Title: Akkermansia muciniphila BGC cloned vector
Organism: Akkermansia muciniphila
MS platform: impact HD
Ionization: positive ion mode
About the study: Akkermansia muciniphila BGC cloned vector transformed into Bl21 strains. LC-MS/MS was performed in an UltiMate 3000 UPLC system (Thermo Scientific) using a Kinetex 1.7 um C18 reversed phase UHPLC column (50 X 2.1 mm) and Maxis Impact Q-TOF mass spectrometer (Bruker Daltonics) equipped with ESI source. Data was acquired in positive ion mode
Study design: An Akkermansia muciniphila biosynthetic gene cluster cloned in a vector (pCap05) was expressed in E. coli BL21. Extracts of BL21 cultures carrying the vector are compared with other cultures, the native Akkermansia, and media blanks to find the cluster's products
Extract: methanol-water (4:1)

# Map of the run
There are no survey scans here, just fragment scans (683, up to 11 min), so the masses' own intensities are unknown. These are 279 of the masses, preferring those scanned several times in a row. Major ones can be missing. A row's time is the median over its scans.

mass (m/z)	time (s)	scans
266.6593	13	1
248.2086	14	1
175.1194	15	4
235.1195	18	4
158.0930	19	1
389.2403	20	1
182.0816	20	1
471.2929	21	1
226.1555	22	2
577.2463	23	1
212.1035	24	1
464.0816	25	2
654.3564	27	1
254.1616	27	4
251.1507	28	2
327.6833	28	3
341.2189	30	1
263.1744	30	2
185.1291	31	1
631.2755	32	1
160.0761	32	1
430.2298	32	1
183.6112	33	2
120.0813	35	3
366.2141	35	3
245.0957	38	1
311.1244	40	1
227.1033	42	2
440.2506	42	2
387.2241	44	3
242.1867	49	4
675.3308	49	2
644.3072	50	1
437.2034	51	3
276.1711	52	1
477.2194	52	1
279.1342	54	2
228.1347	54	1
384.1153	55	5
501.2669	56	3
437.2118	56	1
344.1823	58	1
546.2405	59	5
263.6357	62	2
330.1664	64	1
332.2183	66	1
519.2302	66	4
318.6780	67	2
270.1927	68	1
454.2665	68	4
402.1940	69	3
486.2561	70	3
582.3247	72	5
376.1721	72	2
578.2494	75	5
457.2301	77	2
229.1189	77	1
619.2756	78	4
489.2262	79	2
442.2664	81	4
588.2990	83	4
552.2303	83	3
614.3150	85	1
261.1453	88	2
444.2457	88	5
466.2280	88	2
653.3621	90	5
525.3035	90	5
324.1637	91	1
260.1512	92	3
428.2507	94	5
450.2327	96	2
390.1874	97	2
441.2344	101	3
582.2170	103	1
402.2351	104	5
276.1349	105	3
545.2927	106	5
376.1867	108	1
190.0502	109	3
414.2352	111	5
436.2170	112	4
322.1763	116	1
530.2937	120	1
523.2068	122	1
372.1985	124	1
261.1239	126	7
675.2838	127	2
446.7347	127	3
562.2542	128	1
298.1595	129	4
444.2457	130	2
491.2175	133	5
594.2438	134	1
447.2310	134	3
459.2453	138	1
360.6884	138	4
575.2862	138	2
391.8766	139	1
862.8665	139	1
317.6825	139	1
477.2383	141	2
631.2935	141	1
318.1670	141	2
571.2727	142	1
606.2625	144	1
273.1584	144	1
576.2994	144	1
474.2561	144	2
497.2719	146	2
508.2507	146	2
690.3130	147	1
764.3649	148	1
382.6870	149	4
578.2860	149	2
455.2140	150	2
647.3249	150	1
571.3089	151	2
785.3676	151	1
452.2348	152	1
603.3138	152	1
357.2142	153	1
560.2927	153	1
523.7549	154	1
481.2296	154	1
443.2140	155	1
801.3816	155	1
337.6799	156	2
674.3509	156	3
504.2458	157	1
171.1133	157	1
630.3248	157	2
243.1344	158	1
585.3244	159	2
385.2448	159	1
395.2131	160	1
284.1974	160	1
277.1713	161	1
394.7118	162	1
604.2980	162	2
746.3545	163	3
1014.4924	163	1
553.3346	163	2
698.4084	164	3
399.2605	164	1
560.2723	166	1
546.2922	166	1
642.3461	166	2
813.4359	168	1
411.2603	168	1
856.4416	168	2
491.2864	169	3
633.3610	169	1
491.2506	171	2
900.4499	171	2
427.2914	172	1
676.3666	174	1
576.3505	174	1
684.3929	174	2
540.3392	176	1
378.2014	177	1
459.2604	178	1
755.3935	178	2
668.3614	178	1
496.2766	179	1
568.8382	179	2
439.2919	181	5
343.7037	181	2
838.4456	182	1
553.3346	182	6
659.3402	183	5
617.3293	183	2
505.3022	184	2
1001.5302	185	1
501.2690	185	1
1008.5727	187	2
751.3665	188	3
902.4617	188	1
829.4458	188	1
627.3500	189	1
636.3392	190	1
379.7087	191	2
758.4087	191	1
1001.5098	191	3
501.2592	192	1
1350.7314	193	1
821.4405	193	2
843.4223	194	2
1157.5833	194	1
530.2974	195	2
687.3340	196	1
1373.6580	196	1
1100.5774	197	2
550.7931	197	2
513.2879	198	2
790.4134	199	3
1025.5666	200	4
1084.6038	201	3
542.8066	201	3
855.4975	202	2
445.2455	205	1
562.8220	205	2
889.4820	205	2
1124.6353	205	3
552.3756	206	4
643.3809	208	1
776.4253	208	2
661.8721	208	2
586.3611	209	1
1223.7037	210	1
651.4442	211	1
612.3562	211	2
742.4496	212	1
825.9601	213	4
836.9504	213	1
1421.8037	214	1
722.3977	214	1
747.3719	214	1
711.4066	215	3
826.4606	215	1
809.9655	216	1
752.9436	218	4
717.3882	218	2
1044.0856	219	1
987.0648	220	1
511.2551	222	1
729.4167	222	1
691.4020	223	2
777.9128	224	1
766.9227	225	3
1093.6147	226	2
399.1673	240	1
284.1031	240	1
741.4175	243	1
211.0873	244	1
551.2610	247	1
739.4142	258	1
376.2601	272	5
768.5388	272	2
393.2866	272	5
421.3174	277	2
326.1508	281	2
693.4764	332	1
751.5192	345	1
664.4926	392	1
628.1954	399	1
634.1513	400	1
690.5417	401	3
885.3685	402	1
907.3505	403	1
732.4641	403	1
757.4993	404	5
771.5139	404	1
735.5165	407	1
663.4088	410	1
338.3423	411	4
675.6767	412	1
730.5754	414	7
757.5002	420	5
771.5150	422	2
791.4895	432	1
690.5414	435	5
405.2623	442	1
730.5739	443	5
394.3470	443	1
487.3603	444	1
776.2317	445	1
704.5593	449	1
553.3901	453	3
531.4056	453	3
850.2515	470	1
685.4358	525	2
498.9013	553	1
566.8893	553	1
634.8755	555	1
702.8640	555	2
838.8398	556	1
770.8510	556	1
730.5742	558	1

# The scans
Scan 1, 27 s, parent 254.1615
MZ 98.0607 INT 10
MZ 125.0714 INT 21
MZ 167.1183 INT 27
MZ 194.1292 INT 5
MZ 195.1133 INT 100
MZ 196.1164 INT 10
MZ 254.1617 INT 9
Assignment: Tentatively Verpacamide A, NC(N)=NCCCC1NC(=O)C2CCCN2C1=O or a related isomer (C11H19N5O2, [M+H]+). Likely class: Carboxylic acids and derivatives.
Peaks: m/z 254.1617 C11H20N5O2+ precursor | m/z 195.1133 C10H15N2O2+ | m/z 194.1292 C10H16N3O+ | m/z 167.1183 C9H15N2O+ | m/z 125.0714 C6H9N2O+ | m/z 98.0607 C5H8NO+

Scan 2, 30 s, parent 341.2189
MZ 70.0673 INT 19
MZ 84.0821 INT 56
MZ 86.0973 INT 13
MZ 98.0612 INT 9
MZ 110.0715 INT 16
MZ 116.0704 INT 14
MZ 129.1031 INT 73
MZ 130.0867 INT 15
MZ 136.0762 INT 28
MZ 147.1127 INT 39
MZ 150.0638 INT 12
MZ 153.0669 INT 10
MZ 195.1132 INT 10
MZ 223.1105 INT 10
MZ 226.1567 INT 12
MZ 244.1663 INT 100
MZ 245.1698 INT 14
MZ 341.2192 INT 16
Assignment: [M+H]+ of C16H28N4O4; probably prolylprolyllysine, NCCCCC(NC(=O)C1CCCN1C(=O)C1CCCN1)C(=O)O or a near isomer. Likely class: Polypeptides.
Candidates for C16H28N4O4 [M+H]+, with the chance of each: prolylprolyllysine, NCCCCC(NC(=O)C1CCCN1C(=O)C1CCCN1)C(=O)O, p=0.42 | none of these, p=0.58
Peaks: m/z 341.2192 C16H29N4O4+ precursor | m/z 244.1663 C11H22N3O3+ | m/z 226.1567 C11H20N3O2+ | m/z 195.1132 C10H15N2O2+ | m/z 153.0669 C7H9N2O2+ | m/z 147.1127 C6H15N2O2+ | m/z 136.0762 C8H10NO+ | m/z 130.0867 C6H12NO2+ | m/z 129.1031 C6H13N2O+ | m/z 116.0704 C5H10NO2+ | m/z 110.0715 C5H8N3+ | m/z 98.0612 C5H8NO+ | m/z 86.0973 C5H12N+

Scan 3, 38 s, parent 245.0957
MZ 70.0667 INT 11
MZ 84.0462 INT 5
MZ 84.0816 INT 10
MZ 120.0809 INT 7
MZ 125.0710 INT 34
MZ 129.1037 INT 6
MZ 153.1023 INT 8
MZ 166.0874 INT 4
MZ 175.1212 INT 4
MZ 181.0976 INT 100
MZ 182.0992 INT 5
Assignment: Tentatively Cyclo(L-Pro-OMet), C[S+]([O-])CCC1NC(=O)C2CCCN2C1=O or a related isomer (C10H16N2O3S, [M+H]+). Likely class: Carboxylic acids and derivatives.
Peaks: m/z 181.0976 C9H13N2O2+ | m/z 166.0874 C9H12NO2+ | m/z 153.1023 C8H13N2O+ | m/z 129.1037 C6H13N2O+ | m/z 125.0710 C6H9N2O+ | m/z 120.0809 C8H10N+ | m/z 84.0816 C5H10N+

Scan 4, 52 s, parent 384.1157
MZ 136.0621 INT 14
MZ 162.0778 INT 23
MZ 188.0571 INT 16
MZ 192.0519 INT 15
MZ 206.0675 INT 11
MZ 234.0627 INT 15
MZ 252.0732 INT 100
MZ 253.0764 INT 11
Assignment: S-N6-succinyladenosine, C14H17N5O8, [M+H]+, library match (level 2). SMILES O1C(CO)C(O)C(O)C1n1cnc2c(NC(CC(=O)O)C(=O)O)ncnc21. Compound class: Purine nucleosides.
Peaks: m/z 252.0732 C9H10N5O4+ (piece *n1cnc2c(NC(CC(=O)O)C(=O)O)ncnc21) | m/z 188.0571 C8H6N5O+ | m/z 162.0778 C7H8N5+ | m/z 136.0621 C5H6N5+ protonated adenine

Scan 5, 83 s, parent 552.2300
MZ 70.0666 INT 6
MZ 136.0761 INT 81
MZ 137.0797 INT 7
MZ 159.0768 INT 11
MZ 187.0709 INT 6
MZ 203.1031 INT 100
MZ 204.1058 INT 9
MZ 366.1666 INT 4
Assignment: Tentatively CC(NC(=O)C(N)CC(=O)O)C(=O)NC(Cc1ccc(O)cc1)C(=O)N1CCCC1C(=O)NC(CO)C(=O)O or a related isomer (C24H33N5O10, [M+H]+). Likely class: Polypeptides.
Candidates for C24H33N5O10 [M+H]+, with the chance of each: CC(NC(=O)C(N)CC(=O)O)C(=O)NC(Cc1ccc(O)cc1)C(=O)N1CCCC1C(=O)NC(CO)C(=O)O, p=0.24 | NCC(=O)NC(CCC(=O)O)C(=O)NC(Cc1ccc(O)cc1)C(=O)N1CCCC1C(=O)NC(CO)C(=O)O (in silico), p=0.03 | none of these, p=0.73
Peaks: m/z 366.1666 C17H24N3O6+ | m/z 203.1031 C8H15N2O4+ | m/z 159.0768 C6H11N2O3+ | m/z 136.0761 C8H10NO+

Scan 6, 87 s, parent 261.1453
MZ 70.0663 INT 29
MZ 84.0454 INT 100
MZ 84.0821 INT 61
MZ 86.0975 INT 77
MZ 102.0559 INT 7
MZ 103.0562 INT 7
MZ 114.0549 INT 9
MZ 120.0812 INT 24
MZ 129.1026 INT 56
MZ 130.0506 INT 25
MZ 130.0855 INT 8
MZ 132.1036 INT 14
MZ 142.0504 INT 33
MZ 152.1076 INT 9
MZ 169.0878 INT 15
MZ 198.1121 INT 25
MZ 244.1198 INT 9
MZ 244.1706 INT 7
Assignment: Tentatively CC(C)CC(NC(CCC(N)=O)C(=O)O)C(=O)O or a related isomer (C11H20N2O5, [M+H]+). Likely class: Carboxylic acids and derivatives.
Peaks: m/z 244.1198 C11H18NO5+ | m/z 152.1076 C9H14NO+ | m/z 142.0504 C6H8NO3+ | m/z 130.0506 C5H8NO3+ | m/z 129.1026 C6H13N2O+ | m/z 120.0812 C8H10N+ | m/z 114.0549 C5H8NO2+ | m/z 102.0559 C4H8NO2+ | m/z 86.0975 C5H12N+ | m/z 84.0821 C5H10N+ | m/z 84.0454 C4H6NO+ | m/z 70.0663 C4H8N+

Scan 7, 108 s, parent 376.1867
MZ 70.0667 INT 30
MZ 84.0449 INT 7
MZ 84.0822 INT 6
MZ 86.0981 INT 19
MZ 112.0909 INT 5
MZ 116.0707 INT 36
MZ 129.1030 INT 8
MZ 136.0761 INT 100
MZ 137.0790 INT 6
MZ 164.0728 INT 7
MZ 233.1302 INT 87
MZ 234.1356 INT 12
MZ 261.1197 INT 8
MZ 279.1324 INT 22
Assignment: Tentatively Pro-Tyr-Pro, O=C(NC(Cc1ccc(O)cc1)C(=O)N1CCCC1C(=O)O)C1CCCN1 or a related isomer (C19H25N3O5, [M+H]+).
Peaks: m/z 233.1302 C13H17N2O2+ | m/z 136.0761 C8H10NO+ | m/z 129.1030 C6H13N2O+ | m/z 116.0707 C5H10NO2+ | m/z 84.0449 C4H6NO+

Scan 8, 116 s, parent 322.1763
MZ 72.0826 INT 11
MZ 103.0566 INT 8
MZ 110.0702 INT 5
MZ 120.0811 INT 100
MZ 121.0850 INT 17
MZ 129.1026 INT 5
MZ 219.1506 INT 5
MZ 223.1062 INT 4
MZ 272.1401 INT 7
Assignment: [M+H]+ of C16H23N3O4; probably Val-Phe-Gly, CC(C)C(N)C(=O)NC(Cc1ccccc1)C(=O)NCC(=O)O or a near isomer. Likely class: Polypeptides.
Peaks: m/z 272.1401 C15H18N3O2+ | m/z 219.1506 C13H19N2O+ | m/z 129.1026 C6H13N2O+ | m/z 120.0811 C8H10N+

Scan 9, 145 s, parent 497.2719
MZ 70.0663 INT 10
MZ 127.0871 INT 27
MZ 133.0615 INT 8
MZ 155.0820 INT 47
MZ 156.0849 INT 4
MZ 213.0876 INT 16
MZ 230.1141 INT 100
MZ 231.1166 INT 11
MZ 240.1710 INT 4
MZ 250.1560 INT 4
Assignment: Tentatively CCC(C)C(NC(=O)C1CCCN1C(=O)CN)C(=O)N1CCCC1C(=O)NC(CC(N)=O)C(=O)O or a related isomer (C22H36N6O7, [M+H]+). Likely class: Polypeptides.
Peaks: m/z 250.1560 C13H20N3O2+ | m/z 240.1710 C12H22N3O2+ | m/z 230.1141 C9H16N3O4+ | m/z 213.0876 C9H13N2O4+ | m/z 155.0820 C7H11N2O2+ | m/z 133.0615 C4H9N2O3+ | m/z 127.0871 C6H11N2O+ | m/z 70.0663 C4H8N+

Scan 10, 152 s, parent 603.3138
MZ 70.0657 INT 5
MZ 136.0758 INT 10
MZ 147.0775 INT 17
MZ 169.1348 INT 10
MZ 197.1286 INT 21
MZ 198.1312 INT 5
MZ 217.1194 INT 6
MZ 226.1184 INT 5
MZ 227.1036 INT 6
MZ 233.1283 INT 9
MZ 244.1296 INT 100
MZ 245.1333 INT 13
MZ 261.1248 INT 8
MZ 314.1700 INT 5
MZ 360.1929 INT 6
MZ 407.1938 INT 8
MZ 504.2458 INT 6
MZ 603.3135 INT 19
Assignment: [M+H]+ of C29H42N6O8; probably CC(C)C(N)C(=O)N1CCCC1C(=O)NC(Cc1ccc(O)cc1)C(=O)N1CCCC1C(=O)NC(CCC(N)=O)C(=O)O or a near isomer. Likely class: Polypeptides.
Peaks: m/z 603.3135 C29H43N6O8+ precursor | m/z 504.2458 C24H34N5O7+ | m/z 407.1938 C19H27N4O6+ | m/z 360.1929 C19H26N3O4+ | m/z 261.1248 C14H17N2O3+ | m/z 244.1296 C10H18N3O4+ | m/z 227.1036 C10H15N2O4+ | m/z 197.1286 C10H17N2O2+ | m/z 169.1348 C9H17N2O+ | m/z 147.0775 C5H11N2O3+ | m/z 136.0758 C8H10NO+ | m/z 70.0657 C4H8N+

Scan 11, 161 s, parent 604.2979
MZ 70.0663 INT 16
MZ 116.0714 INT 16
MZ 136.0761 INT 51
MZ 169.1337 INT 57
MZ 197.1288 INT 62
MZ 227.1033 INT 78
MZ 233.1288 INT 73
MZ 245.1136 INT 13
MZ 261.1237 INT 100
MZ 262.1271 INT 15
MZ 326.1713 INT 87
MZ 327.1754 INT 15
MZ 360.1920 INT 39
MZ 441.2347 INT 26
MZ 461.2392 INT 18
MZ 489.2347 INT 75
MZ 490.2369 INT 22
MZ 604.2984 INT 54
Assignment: [M+H]+ of C29H41N5O9; probably beta-casochemotide-1, CC(C)C(NC(=O)C1CCCN1C(=O)C(N)Cc1ccc(O)cc1)C(=O)NC(CCC(=O)O)C(=O)N1CCCC1C(=O)O or a near isomer. Likely class: Polypeptides.
Peaks: m/z 604.2984 C29H42N5O9+ precursor | m/z 489.2347 C24H33N4O7+ | m/z 441.2347 C20H33N4O7+ | m/z 360.1920 C19H26N3O4+ | m/z 326.1713 C15H24N3O5+ | m/z 261.1237 C14H17N2O3+ | m/z 245.1136 C10H17N2O5+ | m/z 233.1288 C13H17N2O2+ | m/z 227.1033 C10H15N2O4+ | m/z 197.1288 C10H17N2O2+ | m/z 169.1337 C9H17N2O+ | m/z 136.0761 C8H10NO+ | m/z 116.0714 C5H10NO2+ | m/z 70.0663 C4H8N+

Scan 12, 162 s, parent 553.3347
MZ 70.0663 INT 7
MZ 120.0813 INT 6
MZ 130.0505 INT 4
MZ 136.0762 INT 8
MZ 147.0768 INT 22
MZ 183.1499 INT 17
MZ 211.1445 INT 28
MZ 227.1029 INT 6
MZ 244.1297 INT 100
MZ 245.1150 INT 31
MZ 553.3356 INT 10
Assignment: Tentatively CC(C)CC(N)C(=O)N1CCCC1C(=O)NC(C(=O)N1CCCC1C(=O)NC(CCC(N)=O)C(=O)O)C(C)C or a related isomer (C26H44N6O7, [M+H]+).
Peaks: m/z 553.3356 C26H45N6O7+ precursor | m/z 244.1297 C10H18N3O4+ | m/z 227.1029 C10H15N2O4+ | m/z 211.1445 C11H19N2O2+ | m/z 183.1499 C10H19N2O+ | m/z 147.0768 C5H11N2O3+ | m/z 136.0762 C8H10NO+ | m/z 130.0505 C5H8NO3+ | m/z 120.0813 C8H10N+ | m/z 70.0663 C4H8N+

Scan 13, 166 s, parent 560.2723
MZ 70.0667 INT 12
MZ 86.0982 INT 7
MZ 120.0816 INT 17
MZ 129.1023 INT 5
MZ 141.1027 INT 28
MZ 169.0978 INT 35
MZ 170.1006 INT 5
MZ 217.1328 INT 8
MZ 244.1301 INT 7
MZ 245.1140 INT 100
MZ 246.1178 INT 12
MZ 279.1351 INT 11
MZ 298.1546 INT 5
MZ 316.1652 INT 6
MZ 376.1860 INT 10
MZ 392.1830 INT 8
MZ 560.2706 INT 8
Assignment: [M+H]+ of C27H37N5O8; probably CC(N)C(=O)N1CCCC1C(=O)NC(Cc1ccccc1)C(=O)N1CCCC1C(=O)NC(CCC(=O)O)C(=O)O or a near isomer.
Peaks: m/z 560.2706 C27H38N5O8+ precursor | m/z 392.1830 C19H26N3O6+ | m/z 316.1652 C17H22N3O3+ | m/z 298.1546 C17H20N3O2+ | m/z 279.1351 C14H19N2O4+ | m/z 245.1140 C10H17N2O5+ | m/z 244.1301 C10H18N3O4+ | m/z 169.0978 C8H13N2O2+ | m/z 141.1027 C7H13N2O+ | m/z 129.1023 C6H13N2O+ | m/z 120.0816 C8H10N+

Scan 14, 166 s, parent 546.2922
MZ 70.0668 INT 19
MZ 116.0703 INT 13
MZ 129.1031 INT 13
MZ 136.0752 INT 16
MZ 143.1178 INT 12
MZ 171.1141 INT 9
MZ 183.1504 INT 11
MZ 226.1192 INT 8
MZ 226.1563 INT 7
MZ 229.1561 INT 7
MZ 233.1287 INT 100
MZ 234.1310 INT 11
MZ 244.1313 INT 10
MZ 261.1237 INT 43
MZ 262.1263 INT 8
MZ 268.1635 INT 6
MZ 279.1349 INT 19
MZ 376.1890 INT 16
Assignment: Tentatively CC(N)C(=O)NC(C(=O)N1CCCC1C(=O)NC(Cc1ccc(O)cc1)C(=O)N1CCCC1C(=O)O)C(C)C or a related isomer (C27H39N5O7, [M+H]+). Likely class: Polypeptides.
Peaks: m/z 376.1890 C19H26N3O5+ | m/z 279.1349 C14H19N2O4+ | m/z 268.1635 C8H22N5O5+ | m/z 261.1237 C14H17N2O3+ | m/z 233.1287 C13H17N2O2+ | m/z 229.1561 C11H21N2O3+ | m/z 226.1563 C11H20N3O2+ | m/z 226.1192 C10H16N3O3+ | m/z 183.1504 C10H19N2O+ | m/z 171.1141 C8H15N2O2+ | m/z 143.1178 C7H15N2O+ | m/z 129.1031 C6H13N2O+ | m/z 116.0703 C5H10NO2+

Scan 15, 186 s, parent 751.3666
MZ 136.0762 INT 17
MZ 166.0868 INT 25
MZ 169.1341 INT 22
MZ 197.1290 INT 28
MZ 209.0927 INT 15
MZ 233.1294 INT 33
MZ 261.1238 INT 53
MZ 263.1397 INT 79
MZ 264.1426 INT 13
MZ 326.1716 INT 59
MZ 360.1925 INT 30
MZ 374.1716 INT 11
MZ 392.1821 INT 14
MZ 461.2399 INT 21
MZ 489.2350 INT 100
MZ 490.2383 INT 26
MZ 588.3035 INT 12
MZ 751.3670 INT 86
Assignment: [M+H]+ of C38H50N6O10; probably CC(C)C(NC(=O)C1CCCN1C(=O)C(N)Cc1ccc(O)cc1)C(=O)NC(CCC(=O)O)C(=O)N1CCCC1C(=O)NC(Cc1ccccc1)C(=O)O or a near isomer. Likely class: Carboxylic acids and derivatives.
Peaks: m/z 751.3670 C38H51N6O10+ precursor | m/z 588.3035 C29H42N5O8+ | m/z 489.2350 C24H33N4O7+ | m/z 392.1821 C19H26N3O6+ | m/z 374.1716 C19H24N3O5+ | m/z 360.1925 C19H26N3O4+ | m/z 326.1716 C15H24N3O5+ | m/z 263.1397 C14H19N2O3+ | m/z 261.1238 C14H17N2O3+ | m/z 233.1294 C13H17N2O2+ | m/z 209.0927 C10H13N2O3+ | m/z 197.1290 C10H17N2O2+ | m/z 169.1341 C9H17N2O+ | m/z 166.0868 C9H12NO2+ | m/z 136.0762 C8H10NO+

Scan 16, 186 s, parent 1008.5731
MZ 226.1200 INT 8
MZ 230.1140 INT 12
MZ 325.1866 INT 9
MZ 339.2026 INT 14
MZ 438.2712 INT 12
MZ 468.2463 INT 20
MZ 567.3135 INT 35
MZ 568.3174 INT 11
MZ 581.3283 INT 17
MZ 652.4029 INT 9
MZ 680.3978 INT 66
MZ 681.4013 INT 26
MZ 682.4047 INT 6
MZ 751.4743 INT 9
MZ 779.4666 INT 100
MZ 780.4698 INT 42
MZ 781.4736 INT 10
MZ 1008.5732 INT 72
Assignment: Tentatively CCC(C)C(NC(=O)C(CCC(=O)O)NC(=O)C(CC(C)C)NC(=O)C(CCC(N)=O)NC(=O)C1CCCN1C(=O)C(N)C(C)C)C(=O)NC(C(=O)N1CCCC1C(=O)NC(CC(N)=O)C(=O)O)C(C)C or a related isomer (C46H77N11O14, [M+H]+).
Peaks: m/z 1008.5732 C46H78N11O14+ precursor | m/z 230.1140 C9H16N3O4+ | m/z 226.1200 C10H16N3O3+

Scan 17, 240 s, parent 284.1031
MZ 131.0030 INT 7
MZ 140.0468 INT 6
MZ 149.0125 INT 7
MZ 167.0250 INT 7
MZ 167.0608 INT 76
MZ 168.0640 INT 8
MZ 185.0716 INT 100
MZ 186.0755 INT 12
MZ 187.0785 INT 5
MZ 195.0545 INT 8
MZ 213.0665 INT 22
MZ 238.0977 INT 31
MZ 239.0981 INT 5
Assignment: Tentatively 2-(9H-pyrido[3,4-b]indole-3-carbonylamino)propanoic acid, CC(NC(=O)c1cc2c(cn1)[nH]c1ccccc12)C(=O)O (C15H13N3O3, [M+H]+). Likely class: Indoles and derivatives.
Candidates for C15H13N3O3 [M+H]+, with the chance of each: 2-(9H-pyrido[3,4-b]indole-3-carbonylamino)propanoic acid, CC(NC(=O)c1cc2c(cn1)[nH]c1ccccc12)C(=O)O, p=0.51 | CC(NC(=O)c1nccc2c1[nH]c1ccccc12)C(=O)O (in silico), p=0.08 | none of these, p=0.41
Peaks: m/z 238.0977 C14H12N3O+ | m/z 213.0665 C12H9N2O2+ | m/z 185.0716 C11H9N2O+ | m/z 167.0608 C11H7N2+ | m/z 140.0468 C5H6N3O2+

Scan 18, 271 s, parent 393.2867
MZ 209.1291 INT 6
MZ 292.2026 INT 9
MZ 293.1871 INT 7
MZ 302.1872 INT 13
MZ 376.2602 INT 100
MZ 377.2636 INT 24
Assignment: Tentatively CC(C)(C)C(=O)Nc1cc(NC(=O)C(C)(C)C)cc(NC(=O)C(C)(C)C)c1 (C21H33N3O3, [M+NH4]+). Likely class: Benzene and substituted derivatives.
Candidates for C21H33N3O3 [M+NH4]+, with the chance of each: CC(C)(C)C(=O)Nc1cc(NC(=O)C(C)(C)C)cc(NC(=O)C(C)(C)C)c1, p=0.67 | N-[3,5-bis(2-methylbutanoylamino)phenyl]-2-methylbutanamide, CCC(C)C(=O)Nc1cc(NC(=O)C(C)CC)cc(NC(=O)C(C)CC)c1, p=0.05 | none of these, p=0.28
Peaks: m/z 376.2602 C21H34N3O3+ | m/z 293.1871 C16H25N2O3+ | m/z 292.2026 C16H26N3O2+ | m/z 209.1291 C11H17N2O2+

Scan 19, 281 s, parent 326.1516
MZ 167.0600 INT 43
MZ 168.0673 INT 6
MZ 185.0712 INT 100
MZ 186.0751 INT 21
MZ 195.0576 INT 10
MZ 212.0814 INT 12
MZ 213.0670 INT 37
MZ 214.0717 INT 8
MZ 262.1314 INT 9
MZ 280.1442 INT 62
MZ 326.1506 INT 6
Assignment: Tentatively CC(C)CC(NC(=O)c1cc2c(cn1)[nH]c1ccccc12)C(=O)O or a related isomer (C18H19N3O3, [M+H]+). Likely class: Carboxylic acids and derivatives.
Peaks: m/z 326.1506 C18H20N3O3+ precursor | m/z 280.1442 C17H18N3O+ | m/z 213.0670 C12H9N2O2+ | m/z 185.0712 C11H9N2O+

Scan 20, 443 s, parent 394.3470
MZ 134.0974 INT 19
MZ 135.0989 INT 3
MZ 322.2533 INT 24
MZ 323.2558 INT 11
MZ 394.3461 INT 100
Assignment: Tentatively DODPA, CC(C)(C)CC(C)(C)c1ccc(Nc2ccc(C(C)(C)CC(C)(C)C)cc2)cc1 (C28H43N, [M+H]+). Likely class: Benzene and substituted derivatives.
Candidates for C28H43N [M+H]+, with the chance of each: DODPA, CC(C)(C)CC(C)(C)c1ccc(Nc2ccc(C(C)(C)CC(C)(C)C)cc2)cc1, p=0.69 | none of these, p=0.31
Peaks: m/z 394.3461 C28H44N+ precursor | m/z 322.2533 C23H32N+ | m/z 134.0974 C9H12N+

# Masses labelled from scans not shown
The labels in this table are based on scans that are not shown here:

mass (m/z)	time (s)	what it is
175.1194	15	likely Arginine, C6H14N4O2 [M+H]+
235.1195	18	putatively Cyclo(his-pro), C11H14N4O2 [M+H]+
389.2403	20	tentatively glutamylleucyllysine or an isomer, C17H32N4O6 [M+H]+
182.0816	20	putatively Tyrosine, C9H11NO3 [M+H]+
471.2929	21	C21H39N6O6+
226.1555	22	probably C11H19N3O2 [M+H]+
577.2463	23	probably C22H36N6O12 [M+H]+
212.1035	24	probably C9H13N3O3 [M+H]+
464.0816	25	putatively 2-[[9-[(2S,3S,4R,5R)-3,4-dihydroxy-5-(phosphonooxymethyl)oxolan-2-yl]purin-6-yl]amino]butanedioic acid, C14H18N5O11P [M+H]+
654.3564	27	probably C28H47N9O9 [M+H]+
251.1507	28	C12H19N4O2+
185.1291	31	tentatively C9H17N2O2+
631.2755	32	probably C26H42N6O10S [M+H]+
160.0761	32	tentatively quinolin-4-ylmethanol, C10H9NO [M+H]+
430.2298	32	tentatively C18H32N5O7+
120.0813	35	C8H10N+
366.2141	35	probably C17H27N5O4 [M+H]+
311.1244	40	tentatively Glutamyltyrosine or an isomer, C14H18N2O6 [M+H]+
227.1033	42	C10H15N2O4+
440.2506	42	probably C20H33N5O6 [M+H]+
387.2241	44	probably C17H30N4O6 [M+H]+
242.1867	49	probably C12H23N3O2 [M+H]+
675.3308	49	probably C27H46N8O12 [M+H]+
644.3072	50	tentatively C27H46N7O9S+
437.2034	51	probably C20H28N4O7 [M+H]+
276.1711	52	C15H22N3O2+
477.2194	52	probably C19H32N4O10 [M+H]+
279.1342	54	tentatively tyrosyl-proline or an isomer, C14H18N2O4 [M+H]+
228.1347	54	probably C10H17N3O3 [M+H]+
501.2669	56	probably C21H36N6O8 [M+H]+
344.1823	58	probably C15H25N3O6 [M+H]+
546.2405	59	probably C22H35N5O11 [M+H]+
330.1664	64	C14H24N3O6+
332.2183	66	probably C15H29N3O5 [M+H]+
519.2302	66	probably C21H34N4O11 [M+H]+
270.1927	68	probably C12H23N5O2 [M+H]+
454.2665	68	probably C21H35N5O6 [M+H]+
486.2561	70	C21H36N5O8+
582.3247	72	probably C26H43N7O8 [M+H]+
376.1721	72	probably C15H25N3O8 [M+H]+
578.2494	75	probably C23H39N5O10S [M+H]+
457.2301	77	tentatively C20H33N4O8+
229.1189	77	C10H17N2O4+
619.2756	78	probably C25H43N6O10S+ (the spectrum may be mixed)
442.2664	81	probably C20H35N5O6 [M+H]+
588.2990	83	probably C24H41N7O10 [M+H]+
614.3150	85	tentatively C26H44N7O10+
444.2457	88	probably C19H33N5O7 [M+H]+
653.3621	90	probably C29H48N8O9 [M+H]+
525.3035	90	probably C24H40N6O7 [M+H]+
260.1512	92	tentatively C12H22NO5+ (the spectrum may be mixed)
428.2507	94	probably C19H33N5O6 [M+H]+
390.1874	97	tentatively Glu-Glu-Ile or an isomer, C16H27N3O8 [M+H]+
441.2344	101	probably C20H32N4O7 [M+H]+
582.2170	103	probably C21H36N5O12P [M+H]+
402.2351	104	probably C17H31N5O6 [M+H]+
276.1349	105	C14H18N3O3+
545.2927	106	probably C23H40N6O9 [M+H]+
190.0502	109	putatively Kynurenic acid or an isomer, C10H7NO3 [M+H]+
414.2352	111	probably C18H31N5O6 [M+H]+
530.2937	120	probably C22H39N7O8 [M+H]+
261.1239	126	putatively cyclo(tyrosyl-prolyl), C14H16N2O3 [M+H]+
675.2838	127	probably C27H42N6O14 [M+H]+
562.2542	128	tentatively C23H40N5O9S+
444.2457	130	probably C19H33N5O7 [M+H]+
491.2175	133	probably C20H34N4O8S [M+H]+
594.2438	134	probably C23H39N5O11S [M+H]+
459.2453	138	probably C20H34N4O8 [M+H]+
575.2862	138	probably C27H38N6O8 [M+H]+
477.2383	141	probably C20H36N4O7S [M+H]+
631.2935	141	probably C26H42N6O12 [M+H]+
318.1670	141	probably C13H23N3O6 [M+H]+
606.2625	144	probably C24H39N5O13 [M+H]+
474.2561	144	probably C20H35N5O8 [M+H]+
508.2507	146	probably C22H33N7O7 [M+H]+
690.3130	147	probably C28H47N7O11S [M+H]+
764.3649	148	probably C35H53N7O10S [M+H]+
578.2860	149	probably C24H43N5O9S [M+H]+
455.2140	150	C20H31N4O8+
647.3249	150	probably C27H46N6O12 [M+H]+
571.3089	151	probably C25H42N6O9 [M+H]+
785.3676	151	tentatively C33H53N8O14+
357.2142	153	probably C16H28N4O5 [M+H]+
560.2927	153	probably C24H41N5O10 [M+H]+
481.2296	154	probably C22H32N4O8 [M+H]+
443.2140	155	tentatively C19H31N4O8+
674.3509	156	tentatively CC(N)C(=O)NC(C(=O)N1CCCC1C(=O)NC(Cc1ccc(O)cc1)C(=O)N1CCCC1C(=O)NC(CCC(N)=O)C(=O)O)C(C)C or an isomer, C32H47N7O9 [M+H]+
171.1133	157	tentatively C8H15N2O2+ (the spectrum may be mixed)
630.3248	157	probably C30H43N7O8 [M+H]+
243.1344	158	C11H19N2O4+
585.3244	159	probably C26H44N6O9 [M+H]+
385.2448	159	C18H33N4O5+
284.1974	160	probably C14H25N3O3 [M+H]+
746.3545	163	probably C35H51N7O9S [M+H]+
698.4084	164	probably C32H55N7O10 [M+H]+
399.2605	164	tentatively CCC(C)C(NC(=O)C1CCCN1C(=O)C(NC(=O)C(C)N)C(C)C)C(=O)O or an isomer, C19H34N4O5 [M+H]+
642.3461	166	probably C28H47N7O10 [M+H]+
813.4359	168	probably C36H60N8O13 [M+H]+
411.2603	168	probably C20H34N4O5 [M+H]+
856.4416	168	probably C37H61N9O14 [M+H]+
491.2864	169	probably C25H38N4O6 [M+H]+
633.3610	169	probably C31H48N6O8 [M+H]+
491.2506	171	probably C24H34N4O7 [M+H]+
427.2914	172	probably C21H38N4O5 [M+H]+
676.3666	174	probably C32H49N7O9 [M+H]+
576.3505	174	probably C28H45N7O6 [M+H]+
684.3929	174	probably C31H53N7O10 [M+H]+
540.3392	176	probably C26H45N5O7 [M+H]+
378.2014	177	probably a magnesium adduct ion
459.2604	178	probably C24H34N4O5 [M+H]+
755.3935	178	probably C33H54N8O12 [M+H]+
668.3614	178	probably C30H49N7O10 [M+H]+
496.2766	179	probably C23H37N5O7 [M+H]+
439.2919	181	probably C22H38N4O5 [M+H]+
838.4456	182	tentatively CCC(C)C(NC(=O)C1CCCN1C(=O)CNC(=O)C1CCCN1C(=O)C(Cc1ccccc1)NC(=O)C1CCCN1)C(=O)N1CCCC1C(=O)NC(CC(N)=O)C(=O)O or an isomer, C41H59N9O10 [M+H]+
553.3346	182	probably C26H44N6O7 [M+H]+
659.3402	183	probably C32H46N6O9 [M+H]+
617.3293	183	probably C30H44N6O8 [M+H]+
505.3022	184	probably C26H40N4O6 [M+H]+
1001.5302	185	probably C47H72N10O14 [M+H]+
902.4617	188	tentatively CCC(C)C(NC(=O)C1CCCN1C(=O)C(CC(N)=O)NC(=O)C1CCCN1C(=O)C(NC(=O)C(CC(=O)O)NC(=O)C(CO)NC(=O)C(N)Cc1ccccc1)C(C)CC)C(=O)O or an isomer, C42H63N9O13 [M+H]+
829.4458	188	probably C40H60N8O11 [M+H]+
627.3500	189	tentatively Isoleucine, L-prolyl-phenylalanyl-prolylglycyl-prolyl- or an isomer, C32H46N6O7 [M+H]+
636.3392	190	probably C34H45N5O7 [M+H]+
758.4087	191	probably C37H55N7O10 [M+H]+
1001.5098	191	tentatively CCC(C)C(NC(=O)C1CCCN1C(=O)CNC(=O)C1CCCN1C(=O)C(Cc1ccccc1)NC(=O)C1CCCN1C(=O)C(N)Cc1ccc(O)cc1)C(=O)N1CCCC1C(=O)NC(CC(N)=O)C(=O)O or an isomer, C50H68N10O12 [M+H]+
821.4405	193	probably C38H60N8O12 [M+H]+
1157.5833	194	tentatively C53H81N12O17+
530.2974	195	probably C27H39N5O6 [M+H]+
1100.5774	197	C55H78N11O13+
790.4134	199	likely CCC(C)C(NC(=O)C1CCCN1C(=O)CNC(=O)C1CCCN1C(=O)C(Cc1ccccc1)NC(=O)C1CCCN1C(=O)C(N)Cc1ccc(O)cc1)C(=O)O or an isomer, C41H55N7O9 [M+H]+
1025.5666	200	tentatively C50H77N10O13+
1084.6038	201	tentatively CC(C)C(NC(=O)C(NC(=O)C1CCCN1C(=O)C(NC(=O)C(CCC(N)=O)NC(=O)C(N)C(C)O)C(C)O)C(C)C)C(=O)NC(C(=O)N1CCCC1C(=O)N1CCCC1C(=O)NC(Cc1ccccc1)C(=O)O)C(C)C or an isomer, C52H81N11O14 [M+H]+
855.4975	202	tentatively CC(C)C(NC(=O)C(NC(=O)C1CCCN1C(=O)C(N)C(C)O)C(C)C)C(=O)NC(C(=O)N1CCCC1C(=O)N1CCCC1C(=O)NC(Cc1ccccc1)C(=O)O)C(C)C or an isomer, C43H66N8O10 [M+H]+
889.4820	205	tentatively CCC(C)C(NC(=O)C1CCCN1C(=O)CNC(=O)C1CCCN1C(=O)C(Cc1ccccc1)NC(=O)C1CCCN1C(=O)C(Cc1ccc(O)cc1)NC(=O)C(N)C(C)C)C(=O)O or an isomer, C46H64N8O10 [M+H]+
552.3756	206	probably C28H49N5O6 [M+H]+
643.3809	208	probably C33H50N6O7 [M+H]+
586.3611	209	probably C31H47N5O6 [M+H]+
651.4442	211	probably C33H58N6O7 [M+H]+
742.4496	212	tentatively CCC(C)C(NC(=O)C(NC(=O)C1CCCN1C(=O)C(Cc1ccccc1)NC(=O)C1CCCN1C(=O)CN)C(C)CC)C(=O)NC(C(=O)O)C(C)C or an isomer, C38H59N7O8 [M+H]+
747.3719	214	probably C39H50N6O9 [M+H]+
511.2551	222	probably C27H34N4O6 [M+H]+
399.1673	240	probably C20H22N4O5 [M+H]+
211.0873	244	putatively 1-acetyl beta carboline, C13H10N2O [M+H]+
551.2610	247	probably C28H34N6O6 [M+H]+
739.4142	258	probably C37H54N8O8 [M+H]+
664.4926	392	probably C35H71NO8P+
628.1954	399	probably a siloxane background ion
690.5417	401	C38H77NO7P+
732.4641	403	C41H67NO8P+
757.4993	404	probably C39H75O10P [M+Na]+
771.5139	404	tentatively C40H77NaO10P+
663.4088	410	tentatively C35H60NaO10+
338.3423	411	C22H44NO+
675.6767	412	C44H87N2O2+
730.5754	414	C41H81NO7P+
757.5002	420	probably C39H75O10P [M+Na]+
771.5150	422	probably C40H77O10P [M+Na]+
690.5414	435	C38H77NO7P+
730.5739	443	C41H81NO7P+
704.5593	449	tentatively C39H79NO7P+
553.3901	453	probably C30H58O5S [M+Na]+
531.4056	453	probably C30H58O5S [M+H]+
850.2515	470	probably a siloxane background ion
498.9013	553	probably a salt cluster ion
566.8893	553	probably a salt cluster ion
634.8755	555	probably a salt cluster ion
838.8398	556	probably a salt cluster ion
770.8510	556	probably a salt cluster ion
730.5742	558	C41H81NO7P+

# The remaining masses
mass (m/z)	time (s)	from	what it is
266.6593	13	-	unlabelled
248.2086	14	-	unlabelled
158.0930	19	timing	probably [M+H-NH3]+ of the molecule that gives 175.1194 (likely Arginine)
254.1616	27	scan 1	tentatively Verpacamide A or an isomer, C11H19N5O2 [M+H]+
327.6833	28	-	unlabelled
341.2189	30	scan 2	likely prolylprolyllysine or an isomer, C16H28N4O4 [M+H]+
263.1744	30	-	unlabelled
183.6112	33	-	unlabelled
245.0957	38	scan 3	tentatively Cyclo(L-Pro-OMet) or an isomer, C10H16N2O3S [M+H]+
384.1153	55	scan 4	putatively S-N6-succinyladenosine, C14H17N5O8 [M+H]+
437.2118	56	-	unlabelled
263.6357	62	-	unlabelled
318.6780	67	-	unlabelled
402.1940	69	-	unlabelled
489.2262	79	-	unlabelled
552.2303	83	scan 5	tentatively CC(NC(=O)C(N)CC(=O)O)C(=O)NC(Cc1ccc(O)cc1)C(=O)N1CCCC1C(=O)NC(CO)C(=O)O or an isomer, C24H33N5O10 [M+H]+
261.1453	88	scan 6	tentatively CC(C)CC(NC(CCC(N)=O)C(=O)O)C(=O)O or an isomer, C11H20N2O5 [M+H]+
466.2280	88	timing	probably [M+Na]+ of the molecule that gives 444.2457 (C19H33N5O7)
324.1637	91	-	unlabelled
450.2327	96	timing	probably [M+Na]+ of the molecule that gives 428.2507 (C19H33N5O6)
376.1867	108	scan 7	tentatively Pro-Tyr-Pro or an isomer, C19H25N3O5 [M+H]+
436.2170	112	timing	probably [M+Na]+ of the molecule that gives 414.2352 (C18H31N5O6)
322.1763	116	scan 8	likely Val-Phe-Gly or an isomer, C16H23N3O4 [M+H]+
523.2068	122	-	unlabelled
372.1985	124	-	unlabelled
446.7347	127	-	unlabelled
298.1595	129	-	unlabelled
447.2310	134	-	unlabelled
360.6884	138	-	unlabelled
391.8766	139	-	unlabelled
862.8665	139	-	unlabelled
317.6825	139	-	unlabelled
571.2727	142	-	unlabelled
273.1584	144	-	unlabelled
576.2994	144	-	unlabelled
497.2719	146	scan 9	tentatively CCC(C)C(NC(=O)C1CCCN1C(=O)CN)C(=O)N1CCCC1C(=O)NC(CC(N)=O)C(=O)O or an isomer, C22H36N6O7 [M+H]+
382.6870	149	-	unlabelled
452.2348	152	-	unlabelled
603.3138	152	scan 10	likely CC(C)C(N)C(=O)N1CCCC1C(=O)NC(Cc1ccc(O)cc1)C(=O)N1CCCC1C(=O)NC(CCC(N)=O)C(=O)O or an isomer, C29H42N6O8 [M+H]+
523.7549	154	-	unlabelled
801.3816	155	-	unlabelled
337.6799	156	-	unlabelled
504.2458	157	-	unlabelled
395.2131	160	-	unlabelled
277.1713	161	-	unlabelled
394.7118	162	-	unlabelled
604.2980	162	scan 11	likely beta-casochemotide-1 or an isomer, C29H41N5O9 [M+H]+
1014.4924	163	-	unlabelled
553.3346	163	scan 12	tentatively CC(C)CC(N)C(=O)N1CCCC1C(=O)NC(C(=O)N1CCCC1C(=O)NC(CCC(N)=O)C(=O)O)C(C)C or an isomer, C26H44N6O7 [M+H]+
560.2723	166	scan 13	likely CC(N)C(=O)N1CCCC1C(=O)NC(Cc1ccccc1)C(=O)N1CCCC1C(=O)NC(CCC(=O)O)C(=O)O or an isomer, C27H37N5O8 [M+H]+
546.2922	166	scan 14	tentatively CC(N)C(=O)NC(C(=O)N1CCCC1C(=O)NC(Cc1ccc(O)cc1)C(=O)N1CCCC1C(=O)O)C(C)C or an isomer, C27H39N5O7 [M+H]+
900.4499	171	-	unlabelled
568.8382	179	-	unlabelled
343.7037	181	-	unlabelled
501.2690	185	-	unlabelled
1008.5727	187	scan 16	tentatively CCC(C)C(NC(=O)C(CCC(=O)O)NC(=O)C(CC(C)C)NC(=O)C(CCC(N)=O)NC(=O)C1CCCN1C(=O)C(N)C(C)C)C(=O)NC(C(=O)N1CCCC1C(=O)NC(CC(N)=O)C(=O)O)C(C)C or an isomer, C46H77N11O14 [M+H]+
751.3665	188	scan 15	likely CC(C)C(NC(=O)C1CCCN1C(=O)C(N)Cc1ccc(O)cc1)C(=O)NC(CCC(=O)O)C(=O)N1CCCC1C(=O)NC(Cc1ccccc1)C(=O)O or an isomer, C38H50N6O10 [M+H]+
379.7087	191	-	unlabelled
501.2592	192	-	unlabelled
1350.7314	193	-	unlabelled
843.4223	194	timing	probably [M+Na]+ of the molecule that gives 821.4405 (C38H60N8O12)
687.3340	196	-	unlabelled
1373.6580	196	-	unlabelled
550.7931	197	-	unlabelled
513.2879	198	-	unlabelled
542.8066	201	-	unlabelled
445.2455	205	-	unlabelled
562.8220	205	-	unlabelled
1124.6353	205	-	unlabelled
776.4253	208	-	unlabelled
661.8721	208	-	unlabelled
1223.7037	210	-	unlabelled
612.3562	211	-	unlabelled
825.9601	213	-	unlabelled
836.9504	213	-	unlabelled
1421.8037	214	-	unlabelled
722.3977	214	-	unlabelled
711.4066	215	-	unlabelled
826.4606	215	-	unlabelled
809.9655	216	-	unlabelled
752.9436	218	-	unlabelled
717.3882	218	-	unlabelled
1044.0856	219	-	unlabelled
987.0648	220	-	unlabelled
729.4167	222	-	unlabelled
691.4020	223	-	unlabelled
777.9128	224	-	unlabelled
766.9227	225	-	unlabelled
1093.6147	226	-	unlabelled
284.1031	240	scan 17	tentatively 2-(9H-pyrido[3,4-b]indole-3-carbonylamino)propanoic acid, C15H13N3O3 [M+H]+
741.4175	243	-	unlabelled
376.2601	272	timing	probably [M+H]+ of the molecule that gives 393.2866 (C21H33N3O3), usually a lab contaminant
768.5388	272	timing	probably [2M+NH4]+ of the molecule that gives 393.2866 (C21H33N3O3), usually a lab contaminant
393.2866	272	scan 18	tentatively CC(C)(C)C(=O)Nc1cc(NC(=O)C(C)(C)C)cc(NC(=O)C(C)(C)C)c1, C21H33N3O3 [M+NH4]+, usually a lab contaminant
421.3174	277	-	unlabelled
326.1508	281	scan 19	tentatively CC(C)CC(NC(=O)c1cc2c(cn1)[nH]c1ccccc12)C(=O)O or an isomer, C18H19N3O3 [M+H]+
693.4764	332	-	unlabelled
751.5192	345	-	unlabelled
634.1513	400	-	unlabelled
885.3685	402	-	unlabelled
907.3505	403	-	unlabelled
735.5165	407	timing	probably [M+H]+ of the molecule that gives 757.4993 (C39H75O10P)
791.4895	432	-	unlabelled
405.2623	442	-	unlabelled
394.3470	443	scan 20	tentatively DODPA, C28H43N [M+H]+, usually a lab contaminant
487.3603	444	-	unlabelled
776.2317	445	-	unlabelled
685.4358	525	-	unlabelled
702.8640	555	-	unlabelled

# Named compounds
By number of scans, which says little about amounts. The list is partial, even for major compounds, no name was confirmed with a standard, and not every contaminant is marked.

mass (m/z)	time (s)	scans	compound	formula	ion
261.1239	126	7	putatively cyclo(tyrosyl-prolyl)	C14H16N2O3	[M+H]+
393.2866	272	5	tentatively CC(C)(C)C(=O)Nc1cc(NC(=O)C(C)(C)C)cc(NC(=O)C(C)(C)C)c1, usually a lab contaminant	C21H33N3O3	[M+NH4]+
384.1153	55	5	putatively S-N6-succinyladenosine	C14H17N5O8	[M+H]+
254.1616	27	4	tentatively Verpacamide A or an isomer	C11H19N5O2	[M+H]+
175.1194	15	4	likely Arginine	C6H14N4O2	[M+H]+
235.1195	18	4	putatively Cyclo(his-pro)	C11H14N4O2	[M+H]+
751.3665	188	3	likely CC(C)C(NC(=O)C1CCCN1C(=O)C(N)Cc1ccc(O)cc1)C(=O)NC(CCC(=O)O)C(=O)N1CCCC1C(=O)NC(Cc1ccccc1)C(=O)O or an isomer	C38H50N6O10	[M+H]+
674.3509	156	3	tentatively CC(N)C(=O)NC(C(=O)N1CCCC1C(=O)NC(Cc1ccc(O)cc1)C(=O)N1CCCC1C(=O)NC(CCC(N)=O)C(=O)O)C(C)C or an isomer	C32H47N7O9	[M+H]+
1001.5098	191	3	tentatively CCC(C)C(NC(=O)C1CCCN1C(=O)CNC(=O)C1CCCN1C(=O)C(Cc1ccccc1)NC(=O)C1CCCN1C(=O)C(N)Cc1ccc(O)cc1)C(=O)N1CCCC1C(=O)NC(CC(N)=O)C(=O)O or an isomer	C50H68N10O12	[M+H]+
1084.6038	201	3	tentatively CC(C)C(NC(=O)C(NC(=O)C1CCCN1C(=O)C(NC(=O)C(CCC(N)=O)NC(=O)C(N)C(C)O)C(C)O)C(C)C)C(=O)NC(C(=O)N1CCCC1C(=O)N1CCCC1C(=O)NC(Cc1ccccc1)C(=O)O)C(C)C or an isomer	C52H81N11O14	[M+H]+
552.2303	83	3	tentatively CC(NC(=O)C(N)CC(=O)O)C(=O)NC(Cc1ccc(O)cc1)C(=O)N1CCCC1C(=O)NC(CO)C(=O)O or an isomer	C24H33N5O10	[M+H]+
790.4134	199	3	likely CCC(C)C(NC(=O)C1CCCN1C(=O)CNC(=O)C1CCCN1C(=O)C(Cc1ccccc1)NC(=O)C1CCCN1C(=O)C(N)Cc1ccc(O)cc1)C(=O)O or an isomer	C41H55N7O9	[M+H]+
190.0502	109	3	putatively Kynurenic acid or an isomer	C10H7NO3	[M+H]+
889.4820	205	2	tentatively CCC(C)C(NC(=O)C1CCCN1C(=O)CNC(=O)C1CCCN1C(=O)C(Cc1ccccc1)NC(=O)C1CCCN1C(=O)C(Cc1ccc(O)cc1)NC(=O)C(N)C(C)C)C(=O)O or an isomer	C46H64N8O10	[M+H]+
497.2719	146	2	tentatively CCC(C)C(NC(=O)C1CCCN1C(=O)CN)C(=O)N1CCCC1C(=O)NC(CC(N)=O)C(=O)O or an isomer	C22H36N6O7	[M+H]+
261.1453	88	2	tentatively CC(C)CC(NC(CCC(N)=O)C(=O)O)C(=O)O or an isomer	C11H20N2O5	[M+H]+
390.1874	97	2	tentatively Glu-Glu-Ile or an isomer	C16H27N3O8	[M+H]+
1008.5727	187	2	tentatively CCC(C)C(NC(=O)C(CCC(=O)O)NC(=O)C(CC(C)C)NC(=O)C(CCC(N)=O)NC(=O)C1CCCN1C(=O)C(N)C(C)C)C(=O)NC(C(=O)N1CCCC1C(=O)NC(CC(N)=O)C(=O)O)C(C)C or an isomer	C46H77N11O14	[M+H]+
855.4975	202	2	tentatively CC(C)C(NC(=O)C(NC(=O)C1CCCN1C(=O)C(N)C(C)O)C(C)C)C(=O)NC(C(=O)N1CCCC1C(=O)N1CCCC1C(=O)NC(Cc1ccccc1)C(=O)O)C(C)C or an isomer	C43H66N8O10	[M+H]+
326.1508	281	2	tentatively CC(C)CC(NC(=O)c1cc2c(cn1)[nH]c1ccccc12)C(=O)O or an isomer	C18H19N3O3	[M+H]+
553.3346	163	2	tentatively CC(C)CC(N)C(=O)N1CCCC1C(=O)NC(C(=O)N1CCCC1C(=O)NC(CCC(N)=O)C(=O)O)C(C)C or an isomer	C26H44N6O7	[M+H]+
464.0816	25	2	putatively 2-[[9-[(2S,3S,4R,5R)-3,4-dihydroxy-5-(phosphonooxymethyl)oxolan-2-yl]purin-6-yl]amino]butanedioic acid	C14H18N5O11P	[M+H]+
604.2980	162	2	likely beta-casochemotide-1 or an isomer	C29H41N5O9	[M+H]+
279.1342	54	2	tentatively tyrosyl-proline or an isomer	C14H18N2O4	[M+H]+
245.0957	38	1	tentatively Cyclo(L-Pro-OMet) or an isomer	C10H16N2O3S	[M+H]+
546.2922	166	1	tentatively CC(N)C(=O)NC(C(=O)N1CCCC1C(=O)NC(Cc1ccc(O)cc1)C(=O)N1CCCC1C(=O)O)C(C)C or an isomer	C27H39N5O7	[M+H]+
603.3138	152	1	likely CC(C)C(N)C(=O)N1CCCC1C(=O)NC(Cc1ccc(O)cc1)C(=O)N1CCCC1C(=O)NC(CCC(N)=O)C(=O)O or an isomer	C29H42N6O8	[M+H]+
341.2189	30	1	likely prolylprolyllysine or an isomer	C16H28N4O4	[M+H]+
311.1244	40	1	tentatively Glutamyltyrosine or an isomer	C14H18N2O6	[M+H]+
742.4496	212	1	tentatively CCC(C)C(NC(=O)C(NC(=O)C1CCCN1C(=O)C(Cc1ccccc1)NC(=O)C1CCCN1C(=O)CN)C(C)CC)C(=O)NC(C(=O)O)C(C)C or an isomer	C38H59N7O8	[M+H]+
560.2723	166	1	likely CC(N)C(=O)N1CCCC1C(=O)NC(Cc1ccccc1)C(=O)N1CCCC1C(=O)NC(CCC(=O)O)C(=O)O or an isomer	C27H37N5O8	[M+H]+
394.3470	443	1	tentatively DODPA, usually a lab contaminant	C28H43N	[M+H]+
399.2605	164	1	tentatively CCC(C)C(NC(=O)C1CCCN1C(=O)C(NC(=O)C(C)N)C(C)C)C(=O)O or an isomer	C19H34N4O5	[M+H]+
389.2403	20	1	tentatively glutamylleucyllysine or an isomer	C17H32N4O6	[M+H]+
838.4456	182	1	tentatively CCC(C)C(NC(=O)C1CCCN1C(=O)CNC(=O)C1CCCN1C(=O)C(Cc1ccccc1)NC(=O)C1CCCN1)C(=O)N1CCCC1C(=O)NC(CC(N)=O)C(=O)O or an isomer	C41H59N9O10	[M+H]+
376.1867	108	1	tentatively Pro-Tyr-Pro or an isomer	C19H25N3O5	[M+H]+
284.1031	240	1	tentatively 2-(9H-pyrido[3,4-b]indole-3-carbonylamino)propanoic acid	C15H13N3O3	[M+H]+
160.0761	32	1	tentatively quinolin-4-ylmethanol	C10H9NO	[M+H]+
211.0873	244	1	putatively 1-acetyl beta carboline	C13H10N2O	[M+H]+
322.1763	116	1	likely Val-Phe-Gly or an isomer	C16H23N3O4	[M+H]+
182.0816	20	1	putatively Tyrosine	C9H11NO3	[M+H]+
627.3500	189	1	tentatively Isoleucine, L-prolyl-phenylalanyl-prolylglycyl-prolyl- or an isomer	C32H46N6O7	[M+H]+
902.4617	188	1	tentatively CCC(C)C(NC(=O)C1CCCN1C(=O)C(CC(N)=O)NC(=O)C1CCCN1C(=O)C(NC(=O)C(CC(=O)O)NC(=O)C(CO)NC(=O)C(N)Cc1ccccc1)C(C)CC)C(=O)O or an isomer	C42H63N9O13	[M+H]+